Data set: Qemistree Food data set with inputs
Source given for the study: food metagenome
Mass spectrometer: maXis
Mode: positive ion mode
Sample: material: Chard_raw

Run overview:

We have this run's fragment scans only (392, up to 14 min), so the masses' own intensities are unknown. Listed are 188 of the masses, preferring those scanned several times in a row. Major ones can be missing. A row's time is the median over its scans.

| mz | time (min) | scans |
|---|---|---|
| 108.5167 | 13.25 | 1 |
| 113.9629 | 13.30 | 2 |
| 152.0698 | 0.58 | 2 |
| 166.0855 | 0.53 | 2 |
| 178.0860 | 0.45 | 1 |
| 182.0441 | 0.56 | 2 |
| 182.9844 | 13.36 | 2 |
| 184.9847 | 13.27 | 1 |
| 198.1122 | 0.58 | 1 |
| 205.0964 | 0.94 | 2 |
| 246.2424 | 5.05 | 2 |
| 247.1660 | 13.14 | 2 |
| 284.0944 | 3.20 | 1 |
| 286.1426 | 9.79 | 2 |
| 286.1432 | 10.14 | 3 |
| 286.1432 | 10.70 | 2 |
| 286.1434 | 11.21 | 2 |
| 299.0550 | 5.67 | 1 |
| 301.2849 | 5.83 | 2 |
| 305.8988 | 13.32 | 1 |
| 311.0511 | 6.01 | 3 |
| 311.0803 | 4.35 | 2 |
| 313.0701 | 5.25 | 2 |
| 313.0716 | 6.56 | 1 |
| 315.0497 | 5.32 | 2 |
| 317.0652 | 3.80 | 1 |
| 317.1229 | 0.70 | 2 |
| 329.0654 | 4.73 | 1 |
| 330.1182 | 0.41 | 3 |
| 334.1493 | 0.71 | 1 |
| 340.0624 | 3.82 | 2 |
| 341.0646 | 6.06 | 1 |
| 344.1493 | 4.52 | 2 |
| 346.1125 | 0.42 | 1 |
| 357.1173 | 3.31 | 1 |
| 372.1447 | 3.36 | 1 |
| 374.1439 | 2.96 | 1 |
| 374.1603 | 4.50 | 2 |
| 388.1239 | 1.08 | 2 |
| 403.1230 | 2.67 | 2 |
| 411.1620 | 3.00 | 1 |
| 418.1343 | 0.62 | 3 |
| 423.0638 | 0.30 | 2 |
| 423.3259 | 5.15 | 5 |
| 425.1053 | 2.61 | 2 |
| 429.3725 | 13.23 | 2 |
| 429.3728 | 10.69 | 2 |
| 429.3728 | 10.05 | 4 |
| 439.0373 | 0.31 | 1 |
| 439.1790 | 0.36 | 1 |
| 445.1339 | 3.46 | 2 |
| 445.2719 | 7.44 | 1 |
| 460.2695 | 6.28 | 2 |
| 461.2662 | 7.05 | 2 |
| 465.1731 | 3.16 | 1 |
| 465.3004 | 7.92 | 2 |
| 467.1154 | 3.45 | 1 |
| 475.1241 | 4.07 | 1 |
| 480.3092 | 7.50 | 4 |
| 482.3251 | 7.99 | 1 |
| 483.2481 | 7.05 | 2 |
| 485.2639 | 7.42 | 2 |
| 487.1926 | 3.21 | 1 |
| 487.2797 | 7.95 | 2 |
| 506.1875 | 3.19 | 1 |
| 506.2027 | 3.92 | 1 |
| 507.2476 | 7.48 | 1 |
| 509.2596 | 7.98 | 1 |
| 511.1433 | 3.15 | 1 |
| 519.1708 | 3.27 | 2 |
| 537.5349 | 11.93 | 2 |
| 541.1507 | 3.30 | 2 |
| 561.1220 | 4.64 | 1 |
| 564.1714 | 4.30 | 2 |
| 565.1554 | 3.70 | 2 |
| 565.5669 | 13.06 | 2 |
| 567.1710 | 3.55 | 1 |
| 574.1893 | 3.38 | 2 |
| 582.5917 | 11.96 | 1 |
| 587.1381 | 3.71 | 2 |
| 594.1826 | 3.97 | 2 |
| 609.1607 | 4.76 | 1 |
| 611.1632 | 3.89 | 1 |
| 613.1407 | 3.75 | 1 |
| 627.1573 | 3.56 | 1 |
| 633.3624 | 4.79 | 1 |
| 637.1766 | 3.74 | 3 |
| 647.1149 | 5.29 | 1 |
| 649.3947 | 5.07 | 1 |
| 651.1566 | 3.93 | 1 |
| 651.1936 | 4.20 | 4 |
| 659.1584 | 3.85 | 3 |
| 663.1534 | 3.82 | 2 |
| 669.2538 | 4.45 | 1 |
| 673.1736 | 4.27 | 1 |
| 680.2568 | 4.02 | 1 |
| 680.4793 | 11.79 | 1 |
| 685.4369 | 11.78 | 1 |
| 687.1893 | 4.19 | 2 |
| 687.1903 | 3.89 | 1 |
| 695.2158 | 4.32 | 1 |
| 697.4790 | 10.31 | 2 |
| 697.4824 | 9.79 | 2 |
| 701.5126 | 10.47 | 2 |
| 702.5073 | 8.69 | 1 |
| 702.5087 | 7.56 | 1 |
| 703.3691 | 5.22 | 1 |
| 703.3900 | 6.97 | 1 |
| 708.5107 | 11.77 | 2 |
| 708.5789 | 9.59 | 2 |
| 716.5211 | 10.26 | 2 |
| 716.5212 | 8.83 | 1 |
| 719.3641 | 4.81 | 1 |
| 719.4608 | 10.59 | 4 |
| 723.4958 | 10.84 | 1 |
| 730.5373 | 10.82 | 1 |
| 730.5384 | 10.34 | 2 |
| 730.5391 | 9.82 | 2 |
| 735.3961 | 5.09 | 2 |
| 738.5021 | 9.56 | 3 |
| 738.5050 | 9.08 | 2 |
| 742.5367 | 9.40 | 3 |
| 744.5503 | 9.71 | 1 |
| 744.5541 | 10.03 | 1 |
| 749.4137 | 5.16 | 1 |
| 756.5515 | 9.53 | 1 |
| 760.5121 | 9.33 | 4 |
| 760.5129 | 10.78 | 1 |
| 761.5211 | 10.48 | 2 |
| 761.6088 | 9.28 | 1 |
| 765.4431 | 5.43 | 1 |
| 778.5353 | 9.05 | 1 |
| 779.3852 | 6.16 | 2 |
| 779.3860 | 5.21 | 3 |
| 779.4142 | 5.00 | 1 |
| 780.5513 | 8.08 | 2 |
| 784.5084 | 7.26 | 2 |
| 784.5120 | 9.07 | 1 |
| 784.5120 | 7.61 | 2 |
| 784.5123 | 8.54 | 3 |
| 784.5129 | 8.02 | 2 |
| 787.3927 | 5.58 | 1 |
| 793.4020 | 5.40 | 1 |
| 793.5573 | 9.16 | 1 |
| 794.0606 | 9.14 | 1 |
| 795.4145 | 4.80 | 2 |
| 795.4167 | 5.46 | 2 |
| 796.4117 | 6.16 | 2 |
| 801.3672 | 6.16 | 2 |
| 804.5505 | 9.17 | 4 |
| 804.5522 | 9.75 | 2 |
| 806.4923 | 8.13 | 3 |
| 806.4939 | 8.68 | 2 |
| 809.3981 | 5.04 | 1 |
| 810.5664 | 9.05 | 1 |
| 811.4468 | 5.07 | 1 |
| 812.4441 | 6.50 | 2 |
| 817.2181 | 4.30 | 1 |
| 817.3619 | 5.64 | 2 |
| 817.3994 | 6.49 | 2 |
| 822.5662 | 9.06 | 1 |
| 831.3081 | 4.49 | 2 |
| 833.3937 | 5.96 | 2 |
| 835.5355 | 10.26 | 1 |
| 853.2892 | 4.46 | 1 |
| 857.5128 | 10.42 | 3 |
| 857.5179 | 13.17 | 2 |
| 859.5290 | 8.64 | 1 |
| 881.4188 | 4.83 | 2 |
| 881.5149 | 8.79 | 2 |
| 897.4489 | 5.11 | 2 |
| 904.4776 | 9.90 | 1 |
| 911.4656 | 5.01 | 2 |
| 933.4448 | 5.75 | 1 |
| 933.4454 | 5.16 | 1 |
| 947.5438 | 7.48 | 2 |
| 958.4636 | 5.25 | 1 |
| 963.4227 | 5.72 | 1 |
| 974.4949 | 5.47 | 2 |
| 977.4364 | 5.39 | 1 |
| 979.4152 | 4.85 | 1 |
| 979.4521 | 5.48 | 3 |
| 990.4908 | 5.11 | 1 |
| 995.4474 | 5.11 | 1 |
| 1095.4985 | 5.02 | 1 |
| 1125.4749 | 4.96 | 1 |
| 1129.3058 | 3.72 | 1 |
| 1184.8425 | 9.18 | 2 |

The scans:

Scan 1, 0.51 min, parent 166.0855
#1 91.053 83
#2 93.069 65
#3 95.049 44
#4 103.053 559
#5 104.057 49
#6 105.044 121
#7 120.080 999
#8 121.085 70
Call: [M+H]+, C9H11NO2, NC(Cc1ccccc1)C(=O)O, Phenylalanine [level 2]. Class: Carboxylic acids and derivatives.
Peaks:
120.080 C8H10N+ phenylalanine immonium
103.053 C8H7+ (CH5NO2 lost)
95.049 C6H7O+ (C3H5NO lost)
93.069 C7H9+ (*Cc1ccccc1)
91.053 C7H7+ benzyl/tropylium

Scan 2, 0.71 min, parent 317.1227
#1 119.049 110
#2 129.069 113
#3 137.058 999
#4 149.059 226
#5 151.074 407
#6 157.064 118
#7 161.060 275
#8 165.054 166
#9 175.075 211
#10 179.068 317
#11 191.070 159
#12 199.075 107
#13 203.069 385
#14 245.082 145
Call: Tentatively Hydroxytyrosol 1-O-glucoside, OCC1OC(OCCc2ccc(O)c(O)c2)C(O)C(O)C1O or a related isomer (C14H20O8, [M+H]+).
Possible structures for C14H20O8 [M+H]+ (probability):
Hydroxytyrosol 1-O-glucoside, OCC1OC(OCCc2ccc(O)c(O)c2)C(O)C(O)C1O: 11%
other: 89%
Peaks:
203.069 C12H11O3+
199.075 C13H11O2+
191.070 C11H11O3+
179.068 C10H11O3+
175.075 C11H11O2+
165.054 C9H9O3+
161.060 C10H9O2+
157.064 C11H9O+
151.074 C9H11O2+
149.059 C9H9O2+
137.058 C8H9O2+
129.069 C10H9+
119.049 C8H7O+

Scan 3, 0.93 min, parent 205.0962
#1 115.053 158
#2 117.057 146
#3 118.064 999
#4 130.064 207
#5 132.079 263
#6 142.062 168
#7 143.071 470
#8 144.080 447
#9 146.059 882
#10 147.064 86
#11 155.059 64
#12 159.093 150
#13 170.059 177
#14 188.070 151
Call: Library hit: Tryptophan; C11H12N2O2; [M+H]+; NC(Cc1c[nH]c2ccccc12)C(=O)O. Belongs to Indoles and derivatives.
Peaks:
188.070 C11H10NO2+ (NH3 lost)
170.059 C11H8NO+ (H2O + NH3 lost)
146.059 C9H8NO+ (C2H5NO lost)
144.080 C10H10N+ (CH3NO2 lost)
143.071 C10H9N+•
132.079 C9H10N+ (*Cc1c[nH]c2ccccc12)
130.064 C9H8N+ indolylmethyl (quinolinium)
118.064 C8H8N+ (*c1c[nH]c2ccccc12)
117.057 C8H7N+•
115.053 C9H7+ (C2H6N2O2 lost)

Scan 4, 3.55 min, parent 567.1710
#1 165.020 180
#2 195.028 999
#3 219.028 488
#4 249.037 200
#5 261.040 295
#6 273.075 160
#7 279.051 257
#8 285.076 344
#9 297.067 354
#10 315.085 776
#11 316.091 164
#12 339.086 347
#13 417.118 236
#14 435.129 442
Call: Tentatively O=C1CC(c2ccc(O)cc2)Oc2cc(O)c(C3OC(CO)C(O)C(O)C3OC3OCC(O)C(O)C3O)c(O)c21 or a related isomer (C26H30O14, [M+H]+). Class: Flavonoids.
Peaks:
435.129 C21H23O10+
417.118 C21H21O9+
339.086 C19H15O6+
315.085 C17H15O6+
285.076 C16H13O5+
273.075 C15H13O5+
261.040 C13H9O6+
249.037 C12H9O6+
219.028 C11H7O5+
195.028 C9H7O5+

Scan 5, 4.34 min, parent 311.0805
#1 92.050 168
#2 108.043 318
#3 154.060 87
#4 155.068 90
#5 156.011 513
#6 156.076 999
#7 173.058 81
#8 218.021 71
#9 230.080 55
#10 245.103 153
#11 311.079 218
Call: Likely Sulfadimethoxine, COc1cc(NS(=O)(=O)c2ccc(N)cc2)nc(OC)n1 (C12H14N4O4S, [M+H]+). Class: Benzene and substituted derivatives.
Possible structures for C12H14N4O4S [M+H]+ (probability):
Sulfadimethoxine, COc1cc(NS(=O)(=O)c2ccc(N)cc2)nc(OC)n1: 79%
sulphamoprine, COc1cc(OC)nc(NS(=O)(=O)c2ccc(N)cc2)n1: 9%
Sulfadoxine, COc1ncnc(NS(=O)(=O)c2ccc(N)cc2)c1OC: 5%
other: 7%
Peaks:
311.079 C12H15N4O4S+ precursor
245.103 C12H13N4O2+ (H2O2S lost)
218.021 C6H8N3O4S+ (*S(=O)(=O)Nc1cc(OC)nc(OC)n1)
156.076 C6H10N3O2+ (*Nc1cc(OC)nc(OC)n1)
156.011 C6H6NO2S+ (*S(=O)(=O)c1ccc(N)cc1)
154.060 C6H8N3O2+ (*Nc1cc(OC)nc(OC)n1)
108.043 C6H6NO+
92.050 C6H6N+ (*c1ccc(N)cc1)

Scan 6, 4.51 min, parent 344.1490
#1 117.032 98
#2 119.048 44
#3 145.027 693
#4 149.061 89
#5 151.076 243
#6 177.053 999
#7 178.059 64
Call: Neutral formula C19H21NO5 ([M+H]+); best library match n-feruloyl-3-methoxytyramine, SMILES COc1cc(C=CC(O)=NCCc2ccc(O)c(OC)c2)ccc1O. No standard was run, so an isomer is possible.
Peaks:
177.053 C10H9O3+
151.076 C9H11O2+
145.027 C9H5O2+
119.048 C8H7O+
117.032 C8H5O+

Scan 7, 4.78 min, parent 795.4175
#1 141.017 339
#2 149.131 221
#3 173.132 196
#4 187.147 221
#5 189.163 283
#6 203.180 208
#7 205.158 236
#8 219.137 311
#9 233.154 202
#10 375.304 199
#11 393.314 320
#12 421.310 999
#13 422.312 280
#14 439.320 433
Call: Tentatively C=C1CCC2(C(=O)OC3OC(CO)C(O)C(O)C3O)CCC3(C)C(=CCC4C5(C)CCC(OC6OC(C(=O)O)C(O)C(O)C6O)C(C)(CO)C5CCC43C)C2C1 or a related isomer (C41H62O15, [M+H]+).
Peaks:
439.320 C29H43O3+
421.310 C29H41O2+
393.314 C28H41O+
375.304 C28H39+
233.154 C15H21O2+
219.137 C14H19O2+
205.158 C14H21O+
203.180 C15H23+
189.163 C14H21+
187.147 C14H19+
173.132 C13H17+
149.131 C11H17+
141.017 C6H5O4+

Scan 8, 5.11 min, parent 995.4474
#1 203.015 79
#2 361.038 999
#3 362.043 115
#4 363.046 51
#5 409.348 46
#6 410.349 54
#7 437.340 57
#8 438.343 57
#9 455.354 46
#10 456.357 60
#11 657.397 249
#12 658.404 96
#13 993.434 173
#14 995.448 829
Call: Tentatively CC1(C)CCC2(C(=O)OC3OC(CO)C(O)C(O)C3O)CCC3(C)C(=CCC4C5(C)CCC(OC6OC(C(=O)O)C(O)C(OC(OCC(=O)O)C(O)C(=O)O)C6O)C(C)(CO)C5CCC43C)C2C1 or a related isomer (C47H72O21, [M+Na]+).
Possible structures for C47H72O21 [M+Na]+ (probability):
CC1(C)CCC2(C(=O)OC3OC(CO)C(O)C(O)C3O)CCC3(C)C(=CCC4C5(C)CCC(OC6OC(C(=O)O)C(O)C(OC(OCC(=O)O)C(O)C(=O)O)C6O)C(C)(CO)C5CCC43C)C2C1: 28%
other: 72%
Peaks:
995.448 C47H72NaO21+ precursor
203.015 C5H8NaO7+

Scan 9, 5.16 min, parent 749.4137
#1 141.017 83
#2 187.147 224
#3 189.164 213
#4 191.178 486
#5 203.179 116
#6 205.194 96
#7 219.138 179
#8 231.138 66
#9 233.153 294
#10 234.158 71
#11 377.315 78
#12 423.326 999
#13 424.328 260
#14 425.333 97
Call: Tentatively Pfaffoside A, CC12CCC3(C(=O)O)C(C1)C1=CCC4C5(C)CCC(OC6OC(C(=O)O)C(O)C(O)C6OC6OCC(O)C(O)C6O)C(C)(C)C5CCC4(C)C1(C)CC23 or a related isomer (C40H60O13, [M+H]+).
Possible structures for C40H60O13 [M+H]+ (probability):
Pfaffoside A, CC12CCC3(C(=O)O)C(C1)C1=CCC4C5(C)CCC(OC6OC(C(=O)O)C(O)C(O)C6OC6OCC(O)C(O)C6O)C(C)(C)C5CCC4(C)C1(C)CC23: 36%
C=C1CCC2(C(=O)O)CCC3(C)C(=CCC4C5(C)CCC(OC6OC(C(=O)O)C(O)C(OC7OCC(O)C(O)C7O)C6O)C(C)(C)C5CCC43C)C2C1: 3%
other: 61%
Peaks:
423.326 C29H43O2+
233.153 C15H21O2+
231.138 C15H19O2+
219.138 C14H19O2+
205.194 C15H25+
203.179 C15H23+
191.178 C14H23+
189.164 C14H21+
187.147 C14H19+
141.017 C6H5O4+

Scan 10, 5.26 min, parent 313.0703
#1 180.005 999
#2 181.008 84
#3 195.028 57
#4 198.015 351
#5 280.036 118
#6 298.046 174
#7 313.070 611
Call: Tentatively Betavulgarin, COc1c2c(cc3occ(-c4ccccc4O)c(=O)c13)OCO2 or a related isomer (C17H12O6, [M+H]+).
Possible structures for C17H12O6 [M+H]+ (probability):
Betavulgarin, COc1c2c(cc3occ(-c4ccccc4O)c(=O)c13)OCO2: 40%
other: 60%
Peaks:
313.070 C17H13O6+ precursor
298.046 C16H10O6+•
198.015 C8H6O6+•
195.028 C9H7O5+

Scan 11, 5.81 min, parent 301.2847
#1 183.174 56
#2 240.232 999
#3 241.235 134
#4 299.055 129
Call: [M+H]+ of C17H36N2O2; probably lauramidopropyl dimethylamine oxide, CCCCCCCCCCCC(=O)NCCC[N+](C)(C)[O-] or a near isomer. Class: Fatty Acyls.
Peaks:
240.232 C15H30NO+ (C2H7NO lost)
183.174 C12H23O+

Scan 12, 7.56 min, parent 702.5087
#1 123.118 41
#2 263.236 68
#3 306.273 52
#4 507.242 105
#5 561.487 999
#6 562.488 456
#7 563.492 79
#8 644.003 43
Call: PE 33:2, C38H72NO8P, [M+H]+; phosphatidylethanolamine by its class-specific fragments. Only the total of carbons and double bonds is known.
Peaks:
561.487 C36H65O4+
263.236 C18H31O+

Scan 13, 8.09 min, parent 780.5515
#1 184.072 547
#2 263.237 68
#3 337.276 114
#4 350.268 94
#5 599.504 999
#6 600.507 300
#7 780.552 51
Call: Lipid: PC 36:5 (C44H78NO8P, [M+H]+). Sum composition; the individual chains are not resolved.
Peaks:
780.552 C44H79NO8P+ precursor
350.268 C21H36NO3+
337.276 C24H35N+•
263.237 C18H31O+
184.072 C5H15NO4P+

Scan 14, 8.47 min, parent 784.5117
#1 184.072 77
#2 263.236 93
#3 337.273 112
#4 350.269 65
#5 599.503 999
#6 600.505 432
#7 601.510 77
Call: Lipid: PS 36:4 (C42H74NO10P, [M+H]+). Only the total of carbons and double bonds is known.
Peaks:
599.503 C39H67O4+
350.269 C21H36NO3+
337.273 C21H37O3+
263.236 C18H31O+

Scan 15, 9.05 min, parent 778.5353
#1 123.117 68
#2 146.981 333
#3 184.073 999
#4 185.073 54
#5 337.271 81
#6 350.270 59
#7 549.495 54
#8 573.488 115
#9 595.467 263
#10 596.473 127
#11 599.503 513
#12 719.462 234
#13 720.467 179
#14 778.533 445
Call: Lipid PC 36:6 (C44H76NO8P, [M+H]+); chains and positions are not fixed.
Peaks:
778.533 C44H77NO8P+ precursor
720.467 C41H69O8P+•
719.462 C41H68O8P+ (C3H9N lost)
549.495 C32H70O4P+
350.270 C21H36NO3+
337.271 C21H37O3+
184.073 C5H15NO4P+
123.117 C9H15+

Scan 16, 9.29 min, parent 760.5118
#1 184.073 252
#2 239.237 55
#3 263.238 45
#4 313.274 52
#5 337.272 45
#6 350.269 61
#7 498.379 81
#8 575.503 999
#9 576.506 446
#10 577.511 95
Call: phosphatidylserine; PS 34:2; C40H74NO10P; [M+H]+. Only the total of carbons and double bonds is known.
Peaks:
575.503 C37H67O4+
498.379 C28H52NO6+
350.269 C21H36NO3+
337.272 C21H37O3+
313.274 C19H37O3+
239.237 C16H31O+

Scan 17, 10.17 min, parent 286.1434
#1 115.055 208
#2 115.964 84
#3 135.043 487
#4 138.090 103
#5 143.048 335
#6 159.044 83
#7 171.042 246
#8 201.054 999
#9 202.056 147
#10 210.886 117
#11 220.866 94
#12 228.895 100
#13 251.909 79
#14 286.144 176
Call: C17H19NO3, [M+H]+: Piperine or an isomer (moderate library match). O=C(C=CC=Cc1ccc2c(c1)OCO2)N1CCCCC1. Compound class: Alkaloids and derivatives.
Peaks:
286.144 C17H20NO3+ precursor
201.054 C12H9O3+ (C5H11N lost)
171.042 C11H7O2+
159.044 C10H7O2+
143.048 C10H7O+
135.043 C8H7O2+
115.055 C9H7+

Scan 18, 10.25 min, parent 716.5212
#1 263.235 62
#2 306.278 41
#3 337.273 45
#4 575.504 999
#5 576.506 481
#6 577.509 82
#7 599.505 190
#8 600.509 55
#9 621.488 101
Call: PE 34:2, C39H74NO8P, [M+H]+; phosphatidylethanolamine by its class-specific fragments.
Peaks:
621.488 C37H68NO4P+•
575.504 C37H67O4+
337.273 C21H37O3+
306.278 C20H36NO+
263.235 C18H31O+

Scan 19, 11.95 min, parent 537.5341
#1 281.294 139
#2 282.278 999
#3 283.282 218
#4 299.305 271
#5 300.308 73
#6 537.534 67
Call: Tentatively N-[2-(hexadecanoylamino)ethyl]hexadecanamide, CCCCCCCCCCCCCCCC(=O)NCCNC(=O)CCCCCCCCCCCCCCC or a related isomer (C34H68N2O2, [M+H]+). Class: Fatty Acyls.
Peaks:
537.534 C34H69N2O2+ precursor
299.305 C18H39N2O+
282.278 C18H36NO+
281.294 C18H37N2+

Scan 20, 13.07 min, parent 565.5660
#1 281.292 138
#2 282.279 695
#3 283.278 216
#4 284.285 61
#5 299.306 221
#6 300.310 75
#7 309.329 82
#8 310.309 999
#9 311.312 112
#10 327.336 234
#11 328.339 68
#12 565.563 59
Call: [M+H]+ of C36H72N2O2; probably N-[2-(hexadecanoylamino)ethyl]octadecanamide, CCCCCCCCCCCCCCCCCC(=O)NCCNC(=O)CCCCCCCCCCCCCCC or a near isomer. Class: Fatty Acyls.
Peaks:
565.563 C36H73N2O2+ precursor
327.336 C20H43N2O+
310.309 C20H40NO+
299.306 C18H39N2O+
282.279 C18H36NO+
281.292 C18H37N2+

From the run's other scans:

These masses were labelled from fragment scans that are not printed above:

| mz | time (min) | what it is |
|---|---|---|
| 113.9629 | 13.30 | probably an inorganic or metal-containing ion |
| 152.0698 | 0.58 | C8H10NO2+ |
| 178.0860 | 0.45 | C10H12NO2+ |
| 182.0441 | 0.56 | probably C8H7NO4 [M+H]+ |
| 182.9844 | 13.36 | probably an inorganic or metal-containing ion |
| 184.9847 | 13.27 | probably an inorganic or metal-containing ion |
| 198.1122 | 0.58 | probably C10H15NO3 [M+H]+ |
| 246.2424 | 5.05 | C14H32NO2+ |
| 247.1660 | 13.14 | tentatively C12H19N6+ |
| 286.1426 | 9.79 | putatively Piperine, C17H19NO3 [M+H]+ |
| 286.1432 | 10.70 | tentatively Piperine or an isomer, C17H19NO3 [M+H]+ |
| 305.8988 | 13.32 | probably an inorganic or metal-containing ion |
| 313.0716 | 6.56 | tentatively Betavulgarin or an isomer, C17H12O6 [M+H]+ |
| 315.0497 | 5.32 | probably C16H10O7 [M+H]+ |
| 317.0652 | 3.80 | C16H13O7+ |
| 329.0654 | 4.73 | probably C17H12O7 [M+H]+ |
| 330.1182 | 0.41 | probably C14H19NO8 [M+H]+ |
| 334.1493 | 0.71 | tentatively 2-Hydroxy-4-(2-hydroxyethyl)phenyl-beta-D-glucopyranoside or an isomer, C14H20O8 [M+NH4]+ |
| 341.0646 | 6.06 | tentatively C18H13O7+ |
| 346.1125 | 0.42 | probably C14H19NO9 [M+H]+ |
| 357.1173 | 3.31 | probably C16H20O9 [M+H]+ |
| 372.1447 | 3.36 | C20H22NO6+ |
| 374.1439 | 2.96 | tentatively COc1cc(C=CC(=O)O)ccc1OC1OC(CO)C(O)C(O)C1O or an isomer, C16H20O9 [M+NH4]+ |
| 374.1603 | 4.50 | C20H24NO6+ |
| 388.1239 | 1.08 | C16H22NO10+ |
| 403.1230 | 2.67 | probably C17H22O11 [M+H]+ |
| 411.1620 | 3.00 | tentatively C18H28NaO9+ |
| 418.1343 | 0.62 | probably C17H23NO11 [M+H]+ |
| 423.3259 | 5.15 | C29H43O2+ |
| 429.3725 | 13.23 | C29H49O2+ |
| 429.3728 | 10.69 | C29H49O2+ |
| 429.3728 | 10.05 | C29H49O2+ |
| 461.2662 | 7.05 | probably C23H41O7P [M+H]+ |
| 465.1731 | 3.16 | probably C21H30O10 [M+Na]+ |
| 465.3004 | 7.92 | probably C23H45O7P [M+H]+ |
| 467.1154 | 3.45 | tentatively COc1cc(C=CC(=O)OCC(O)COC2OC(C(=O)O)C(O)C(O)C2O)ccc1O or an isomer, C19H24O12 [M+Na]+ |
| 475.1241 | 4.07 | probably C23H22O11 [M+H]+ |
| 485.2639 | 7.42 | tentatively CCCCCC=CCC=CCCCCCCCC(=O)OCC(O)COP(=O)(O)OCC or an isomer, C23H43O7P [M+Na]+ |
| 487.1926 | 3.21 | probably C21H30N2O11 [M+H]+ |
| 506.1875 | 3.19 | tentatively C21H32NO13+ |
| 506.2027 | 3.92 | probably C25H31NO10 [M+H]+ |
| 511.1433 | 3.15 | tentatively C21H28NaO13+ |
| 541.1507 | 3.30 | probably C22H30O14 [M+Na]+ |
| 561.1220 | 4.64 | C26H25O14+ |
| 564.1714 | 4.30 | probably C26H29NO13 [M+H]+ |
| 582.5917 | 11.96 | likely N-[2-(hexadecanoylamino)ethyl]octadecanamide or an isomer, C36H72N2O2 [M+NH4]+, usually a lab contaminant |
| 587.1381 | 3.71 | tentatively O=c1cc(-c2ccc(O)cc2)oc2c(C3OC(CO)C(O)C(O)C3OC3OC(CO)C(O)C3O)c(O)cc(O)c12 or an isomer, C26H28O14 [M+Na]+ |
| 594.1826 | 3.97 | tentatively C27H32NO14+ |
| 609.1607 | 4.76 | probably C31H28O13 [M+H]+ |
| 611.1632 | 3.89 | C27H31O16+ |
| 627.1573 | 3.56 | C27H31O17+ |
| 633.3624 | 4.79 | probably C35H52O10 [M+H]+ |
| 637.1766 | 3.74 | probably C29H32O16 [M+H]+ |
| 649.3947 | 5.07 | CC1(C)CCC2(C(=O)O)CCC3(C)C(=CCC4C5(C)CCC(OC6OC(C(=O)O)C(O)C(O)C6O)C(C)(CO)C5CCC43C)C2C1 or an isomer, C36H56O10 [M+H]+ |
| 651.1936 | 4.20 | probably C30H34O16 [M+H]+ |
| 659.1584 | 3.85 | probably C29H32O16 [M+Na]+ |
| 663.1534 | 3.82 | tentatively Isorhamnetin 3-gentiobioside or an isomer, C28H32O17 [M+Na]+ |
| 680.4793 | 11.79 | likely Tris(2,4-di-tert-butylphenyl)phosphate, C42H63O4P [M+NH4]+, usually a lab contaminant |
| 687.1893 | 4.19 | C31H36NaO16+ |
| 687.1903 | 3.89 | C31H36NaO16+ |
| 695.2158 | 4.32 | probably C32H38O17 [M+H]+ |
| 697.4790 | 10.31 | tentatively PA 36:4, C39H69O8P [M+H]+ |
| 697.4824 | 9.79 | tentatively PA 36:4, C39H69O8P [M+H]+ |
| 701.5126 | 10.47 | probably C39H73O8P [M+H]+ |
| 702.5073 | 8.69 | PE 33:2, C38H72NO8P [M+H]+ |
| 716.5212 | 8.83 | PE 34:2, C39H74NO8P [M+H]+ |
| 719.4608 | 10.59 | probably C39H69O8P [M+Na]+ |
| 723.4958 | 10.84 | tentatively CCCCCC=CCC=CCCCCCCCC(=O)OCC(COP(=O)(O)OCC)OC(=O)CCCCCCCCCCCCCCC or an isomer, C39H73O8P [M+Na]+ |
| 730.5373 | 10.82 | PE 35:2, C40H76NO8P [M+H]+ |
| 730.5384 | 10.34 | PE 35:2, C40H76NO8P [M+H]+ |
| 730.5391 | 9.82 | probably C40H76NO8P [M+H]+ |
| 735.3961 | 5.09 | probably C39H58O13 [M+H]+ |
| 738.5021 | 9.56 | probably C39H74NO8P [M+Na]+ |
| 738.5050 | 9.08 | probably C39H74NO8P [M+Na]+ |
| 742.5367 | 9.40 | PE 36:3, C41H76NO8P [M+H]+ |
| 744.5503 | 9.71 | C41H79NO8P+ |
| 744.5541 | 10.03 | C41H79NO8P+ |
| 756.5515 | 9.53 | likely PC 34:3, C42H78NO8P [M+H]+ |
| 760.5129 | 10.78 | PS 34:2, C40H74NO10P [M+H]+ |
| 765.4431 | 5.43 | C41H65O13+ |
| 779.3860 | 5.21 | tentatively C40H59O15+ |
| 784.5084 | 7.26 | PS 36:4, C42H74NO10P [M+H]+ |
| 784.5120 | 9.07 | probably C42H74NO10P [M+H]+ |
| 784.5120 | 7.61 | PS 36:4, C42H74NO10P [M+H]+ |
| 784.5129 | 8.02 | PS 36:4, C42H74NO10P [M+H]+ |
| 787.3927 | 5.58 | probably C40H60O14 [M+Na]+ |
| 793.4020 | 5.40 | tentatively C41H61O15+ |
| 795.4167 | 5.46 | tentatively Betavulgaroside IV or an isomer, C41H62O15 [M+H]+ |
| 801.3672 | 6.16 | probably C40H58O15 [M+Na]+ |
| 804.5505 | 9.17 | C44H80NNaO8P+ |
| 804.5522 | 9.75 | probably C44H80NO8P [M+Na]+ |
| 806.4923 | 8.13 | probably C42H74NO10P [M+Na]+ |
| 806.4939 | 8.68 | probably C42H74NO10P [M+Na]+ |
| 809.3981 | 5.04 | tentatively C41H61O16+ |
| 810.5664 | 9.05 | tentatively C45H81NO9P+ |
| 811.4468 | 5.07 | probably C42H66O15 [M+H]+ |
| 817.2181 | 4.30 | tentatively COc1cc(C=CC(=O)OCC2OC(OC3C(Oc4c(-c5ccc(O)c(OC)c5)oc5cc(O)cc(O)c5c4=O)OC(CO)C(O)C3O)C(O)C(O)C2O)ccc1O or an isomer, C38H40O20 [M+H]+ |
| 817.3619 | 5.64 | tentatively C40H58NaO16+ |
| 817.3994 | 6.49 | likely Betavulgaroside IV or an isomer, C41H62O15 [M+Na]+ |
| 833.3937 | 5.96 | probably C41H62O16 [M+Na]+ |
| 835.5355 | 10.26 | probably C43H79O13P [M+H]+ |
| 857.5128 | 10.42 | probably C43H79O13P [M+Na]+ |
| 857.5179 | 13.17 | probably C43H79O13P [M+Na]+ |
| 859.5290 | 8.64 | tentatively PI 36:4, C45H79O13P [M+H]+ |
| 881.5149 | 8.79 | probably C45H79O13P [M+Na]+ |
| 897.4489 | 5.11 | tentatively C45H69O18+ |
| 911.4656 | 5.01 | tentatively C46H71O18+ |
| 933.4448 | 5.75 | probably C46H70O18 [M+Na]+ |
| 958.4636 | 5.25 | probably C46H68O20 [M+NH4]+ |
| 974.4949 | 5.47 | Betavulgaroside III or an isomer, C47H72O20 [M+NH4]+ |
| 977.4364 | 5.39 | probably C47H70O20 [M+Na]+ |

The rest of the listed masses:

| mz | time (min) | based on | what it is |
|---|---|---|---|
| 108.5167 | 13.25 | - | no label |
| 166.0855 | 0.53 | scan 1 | putatively Phenylalanine, C9H11NO2 [M+H]+ |
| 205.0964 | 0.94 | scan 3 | putatively Tryptophan, C11H12N2O2 [M+H]+ |
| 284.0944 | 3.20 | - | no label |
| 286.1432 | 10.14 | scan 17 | tentatively Piperine or an isomer, C17H19NO3 [M+H]+ |
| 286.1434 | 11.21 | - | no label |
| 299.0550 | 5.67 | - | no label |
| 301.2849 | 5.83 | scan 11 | likely lauramidopropyl dimethylamine oxide or an isomer, C17H36N2O2 [M+H]+, usually a lab contaminant |
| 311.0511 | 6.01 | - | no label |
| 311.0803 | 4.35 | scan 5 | likely Sulfadimethoxine, C12H14N4O4S [M+H]+, often an added standard |
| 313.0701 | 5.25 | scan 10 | tentatively Betavulgarin or an isomer, C17H12O6 [M+H]+ |
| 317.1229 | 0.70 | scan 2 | tentatively Hydroxytyrosol 1-O-glucoside or an isomer, C14H20O8 [M+H]+ |
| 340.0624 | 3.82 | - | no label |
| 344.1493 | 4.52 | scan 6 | putatively n-feruloyl-3-methoxytyramine, C19H21NO5 [M+H]+ |
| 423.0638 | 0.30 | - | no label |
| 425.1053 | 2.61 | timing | probably [M+Na]+ of the molecule that gives 403.1230 (C17H22O11) |
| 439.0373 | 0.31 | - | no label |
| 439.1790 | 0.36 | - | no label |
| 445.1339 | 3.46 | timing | probably [M+H]+ of the molecule that gives 467.1154 (C19H24O12) |
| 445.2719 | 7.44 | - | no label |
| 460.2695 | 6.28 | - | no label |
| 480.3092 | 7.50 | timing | probably [M+NH4]+ of the molecule that gives 485.2639 (tentatively CCCCCC=CCC=CCCCCCCCC(=O)OCC(O)COP(=O)(O)OCC or an isomer) |
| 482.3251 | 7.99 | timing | probably [M+NH4]+ of the molecule that gives 465.3004 (C23H45O7P) |
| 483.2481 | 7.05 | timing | probably [M+Na]+ of the molecule that gives 461.2662 (C23H41O7P) |
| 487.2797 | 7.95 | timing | probably [M+Na]+ of the molecule that gives 465.3004 (C23H45O7P) |
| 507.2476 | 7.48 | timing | probably [M+2Na-H]+ of the molecule that gives 485.2639 (tentatively CCCCCC=CCC=CCCCCCCCC(=O)OCC(O)COP(=O)(O)OCC or an isomer) |
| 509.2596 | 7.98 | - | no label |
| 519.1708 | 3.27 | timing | probably [M+H]+ of the molecule that gives 541.1507 (C22H30O14) |
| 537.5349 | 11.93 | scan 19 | tentatively N-[2-(hexadecanoylamino)ethyl]hexadecanamide or an isomer, C34H68N2O2 [M+H]+, usually a lab contaminant |
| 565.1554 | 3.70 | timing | probably [M+H]+ of the molecule that gives 587.1381 (C26H28O14) |
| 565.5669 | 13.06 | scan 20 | likely N-[2-(hexadecanoylamino)ethyl]octadecanamide or an isomer, C36H72N2O2 [M+H]+, usually a lab contaminant |
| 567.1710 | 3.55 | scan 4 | tentatively O=C1CC(c2ccc(O)cc2)Oc2cc(O)c(C3OC(CO)C(O)C(O)C3OC3OCC(O)C(O)C3O)c(O)c21 or an isomer, C26H30O14 [M+H]+ |
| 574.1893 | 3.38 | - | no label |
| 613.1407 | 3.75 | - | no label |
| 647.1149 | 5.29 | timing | probably [2M+Na]+ of the molecule that gives 313.0701 (tentatively Betavulgarin or an isomer) |
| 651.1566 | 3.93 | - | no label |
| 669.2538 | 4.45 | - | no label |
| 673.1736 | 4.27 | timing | probably [M+Na]+ of the molecule that gives 651.1936 (C30H34O16) |
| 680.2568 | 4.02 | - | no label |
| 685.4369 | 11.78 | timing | probably [M+Na]+ of the molecule that gives 680.4793 (likely Tris(2,4-di-tert-butylphenyl)phosphate), usually a lab contaminant |
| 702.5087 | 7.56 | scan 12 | PE 33:2, C38H72NO8P [M+H]+ |
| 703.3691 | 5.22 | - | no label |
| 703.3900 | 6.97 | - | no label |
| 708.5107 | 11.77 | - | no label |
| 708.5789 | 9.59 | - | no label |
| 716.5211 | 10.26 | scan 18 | PE 34:2, C39H74NO8P [M+H]+ |
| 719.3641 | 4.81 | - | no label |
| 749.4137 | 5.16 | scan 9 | tentatively Pfaffoside A or an isomer, C40H60O13 [M+H]+ |
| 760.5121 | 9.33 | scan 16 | PS 34:2, C40H74NO10P [M+H]+ |
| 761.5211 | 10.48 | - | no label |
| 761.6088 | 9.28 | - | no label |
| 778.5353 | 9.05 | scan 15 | PC 36:6, C44H76NO8P [M+H]+ |
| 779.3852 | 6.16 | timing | probably [M+H]+ of the molecule that gives 801.3672 (C40H58O15) |
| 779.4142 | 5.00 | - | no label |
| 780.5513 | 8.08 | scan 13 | PC 36:5, C44H78NO8P [M+H]+ |
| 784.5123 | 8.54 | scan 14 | PS 36:4, C42H74NO10P [M+H]+ |
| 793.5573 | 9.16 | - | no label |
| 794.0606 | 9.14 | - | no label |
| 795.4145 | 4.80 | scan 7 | tentatively C=C1CCC2(C(=O)OC3OC(CO)C(O)C(O)C3O)CCC3(C)C(=CCC4C5(C)CCC(OC6OC(C(=O)O)C(O)C(O)C6O)C(C)(CO)C5CCC43C)C2C1 or an isomer, C41H62O15 [M+H]+ |
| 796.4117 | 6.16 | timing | probably [M+NH4]+ of the molecule that gives 801.3672 (C40H58O15) |
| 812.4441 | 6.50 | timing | probably [M+NH4]+ of the molecule that gives 817.3994 (likely Betavulgaroside IV or an isomer) |
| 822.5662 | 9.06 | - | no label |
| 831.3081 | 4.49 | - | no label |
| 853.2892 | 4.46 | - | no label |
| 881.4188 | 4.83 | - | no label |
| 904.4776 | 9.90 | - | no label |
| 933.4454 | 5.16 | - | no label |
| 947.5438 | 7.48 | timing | probably [2M+Na]+ of the molecule that gives 485.2639 (tentatively CCCCCC=CCC=CCCCCCCCC(=O)OCC(O)COP(=O)(O)OCC or an isomer) |
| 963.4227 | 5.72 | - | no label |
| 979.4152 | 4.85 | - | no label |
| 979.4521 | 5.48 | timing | probably [M+Na]+ of the molecule that gives 974.4949 (Betavulgaroside III or an isomer) |
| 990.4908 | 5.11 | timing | probably [M+NH4]+ of the molecule that gives 995.4474 (C47H72O21) |
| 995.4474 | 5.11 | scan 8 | tentatively CC1(C)CCC2(C(=O)OC3OC(CO)C(O)C(O)C3O)CCC3(C)C(=CCC4C5(C)CCC(OC6OC(C(=O)O)C(O)C(OC(OCC(=O)O)C(O)C(=O)O)C6O)C(C)(CO)C5CCC43C)C2C1 or an isomer, C47H72O21 [M+Na]+ |
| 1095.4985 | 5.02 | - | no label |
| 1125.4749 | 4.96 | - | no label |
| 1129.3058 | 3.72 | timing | probably [2M+H]+ of the molecule that gives 587.1381 (C26H28O14) |
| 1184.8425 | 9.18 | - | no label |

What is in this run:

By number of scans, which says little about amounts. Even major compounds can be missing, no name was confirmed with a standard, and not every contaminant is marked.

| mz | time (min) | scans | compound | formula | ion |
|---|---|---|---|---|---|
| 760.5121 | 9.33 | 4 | PS 34:2 | C40H74NO10P | [M+H]+ |
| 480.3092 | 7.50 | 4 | tentatively CCCCCC=CCC=CCCCCCCCC(=O)OCC(O)COP(=O)(O)OCC or an isomer | C23H43O7P | probably [M+NH4]+ |
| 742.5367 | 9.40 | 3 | PE 36:3 | C41H76NO8P | [M+H]+ |
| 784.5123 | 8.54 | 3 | PS 36:4 | C42H74NO10P | [M+H]+ |
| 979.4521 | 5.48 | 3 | Betavulgaroside III or an isomer | C47H72O20 | probably [M+Na]+ |
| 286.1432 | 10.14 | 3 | tentatively Piperine or an isomer | C17H19NO3 | [M+H]+ |
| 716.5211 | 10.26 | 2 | PE 34:2 | C39H74NO8P | [M+H]+ |
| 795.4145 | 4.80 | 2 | tentatively C=C1CCC2(C(=O)OC3OC(CO)C(O)C(O)C3O)CCC3(C)C(=CCC4C5(C)CCC(OC6OC(C(=O)O)C(O)C(O)C6O)C(C)(CO)C5CCC43C)C2C1 or an isomer | C41H62O15 | [M+H]+ |
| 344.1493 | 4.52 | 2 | putatively n-feruloyl-3-methoxytyramine | C19H21NO5 | [M+H]+ |
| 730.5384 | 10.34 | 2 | PE 35:2 | C40H76NO8P | [M+H]+ |
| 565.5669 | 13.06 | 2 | likely N-[2-(hexadecanoylamino)ethyl]octadecanamide or an isomer, usually a lab contaminant | C36H72N2O2 | [M+H]+ |
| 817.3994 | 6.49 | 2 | likely Betavulgaroside IV or an isomer | C41H62O15 | [M+Na]+ |
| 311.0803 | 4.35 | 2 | likely Sulfadimethoxine, often an added standard | C12H14N4O4S | [M+H]+ |
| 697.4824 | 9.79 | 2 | tentatively PA 36:4 | C39H69O8P | [M+H]+ |
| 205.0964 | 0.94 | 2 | putatively Tryptophan | C11H12N2O2 | [M+H]+ |
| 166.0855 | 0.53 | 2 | putatively Phenylalanine | C9H11NO2 | [M+H]+ |
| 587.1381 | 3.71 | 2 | tentatively O=c1cc(-c2ccc(O)cc2)oc2c(C3OC(CO)C(O)C(O)C3OC3OC(CO)C(O)C3O)c(O)cc(O)c12 or an isomer | C26H28O14 | [M+Na]+ |
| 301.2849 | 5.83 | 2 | likely lauramidopropyl dimethylamine oxide or an isomer, usually a lab contaminant | C17H36N2O2 | [M+H]+ |
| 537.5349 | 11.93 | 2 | tentatively N-[2-(hexadecanoylamino)ethyl]hexadecanamide or an isomer, usually a lab contaminant | C34H68N2O2 | [M+H]+ |
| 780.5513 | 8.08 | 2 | PC 36:5 | C44H78NO8P | [M+H]+ |
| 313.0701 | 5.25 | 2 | tentatively Betavulgarin or an isomer | C17H12O6 | [M+H]+ |
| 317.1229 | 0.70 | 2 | tentatively Hydroxytyrosol 1-O-glucoside or an isomer | C14H20O8 | [M+H]+ |
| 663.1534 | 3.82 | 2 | tentatively Isorhamnetin 3-gentiobioside or an isomer | C28H32O17 | [M+Na]+ |
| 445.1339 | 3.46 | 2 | tentatively COc1cc(C=CC(=O)OCC(O)COC2OC(C(=O)O)C(O)C(O)C2O)ccc1O or an isomer | C19H24O12 | probably [M+H]+ |
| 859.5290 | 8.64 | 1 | tentatively PI 36:4 | C45H79O13P | [M+H]+ |
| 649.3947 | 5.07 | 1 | CC1(C)CCC2(C(=O)O)CCC3(C)C(=CCC4C5(C)CCC(OC6OC(C(=O)O)C(O)C(O)C6O)C(C)(CO)C5CCC43C)C2C1 or an isomer | C36H56O10 | [M+H]+ |
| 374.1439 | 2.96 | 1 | tentatively COc1cc(C=CC(=O)O)ccc1OC1OC(CO)C(O)C(O)C1O or an isomer | C16H20O9 | [M+NH4]+ |
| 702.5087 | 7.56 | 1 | PE 33:2 | C38H72NO8P | [M+H]+ |
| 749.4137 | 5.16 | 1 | tentatively Pfaffoside A or an isomer | C40H60O13 | [M+H]+ |
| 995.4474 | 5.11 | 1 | tentatively CC1(C)CCC2(C(=O)OC3OC(CO)C(O)C(O)C3O)CCC3(C)C(=CCC4C5(C)CCC(OC6OC(C(=O)O)C(O)C(OC(OCC(=O)O)C(O)C(=O)O)C6O)C(C)(CO)C5CCC43C)C2C1 or an isomer | C47H72O21 | [M+Na]+ |
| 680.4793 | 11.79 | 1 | likely Tris(2,4-di-tert-butylphenyl)phosphate, usually a lab contaminant | C42H63O4P | [M+NH4]+ |
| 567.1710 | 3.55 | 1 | tentatively O=C1CC(c2ccc(O)cc2)Oc2cc(O)c(C3OC(CO)C(O)C(O)C3OC3OCC(O)C(O)C3O)c(O)c21 or an isomer | C26H30O14 | [M+H]+ |
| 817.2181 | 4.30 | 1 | tentatively COc1cc(C=CC(=O)OCC2OC(OC3C(Oc4c(-c5ccc(O)c(OC)c5)oc5cc(O)cc(O)c5c4=O)OC(CO)C(O)C3O)C(O)C(O)C2O)ccc1O or an isomer | C38H40O20 | [M+H]+ |
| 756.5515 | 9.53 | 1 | likely PC 34:3 | C42H78NO8P | [M+H]+ |
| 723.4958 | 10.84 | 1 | tentatively CCCCCC=CCC=CCCCCCCCC(=O)OCC(COP(=O)(O)OCC)OC(=O)CCCCCCCCCCCCCCC or an isomer | C39H73O8P | [M+Na]+ |
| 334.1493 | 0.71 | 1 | tentatively 2-Hydroxy-4-(2-hydroxyethyl)phenyl-beta-D-glucopyranoside or an isomer | C14H20O8 | [M+NH4]+ |
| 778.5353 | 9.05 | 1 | PC 36:6 | C44H76NO8P | [M+H]+ |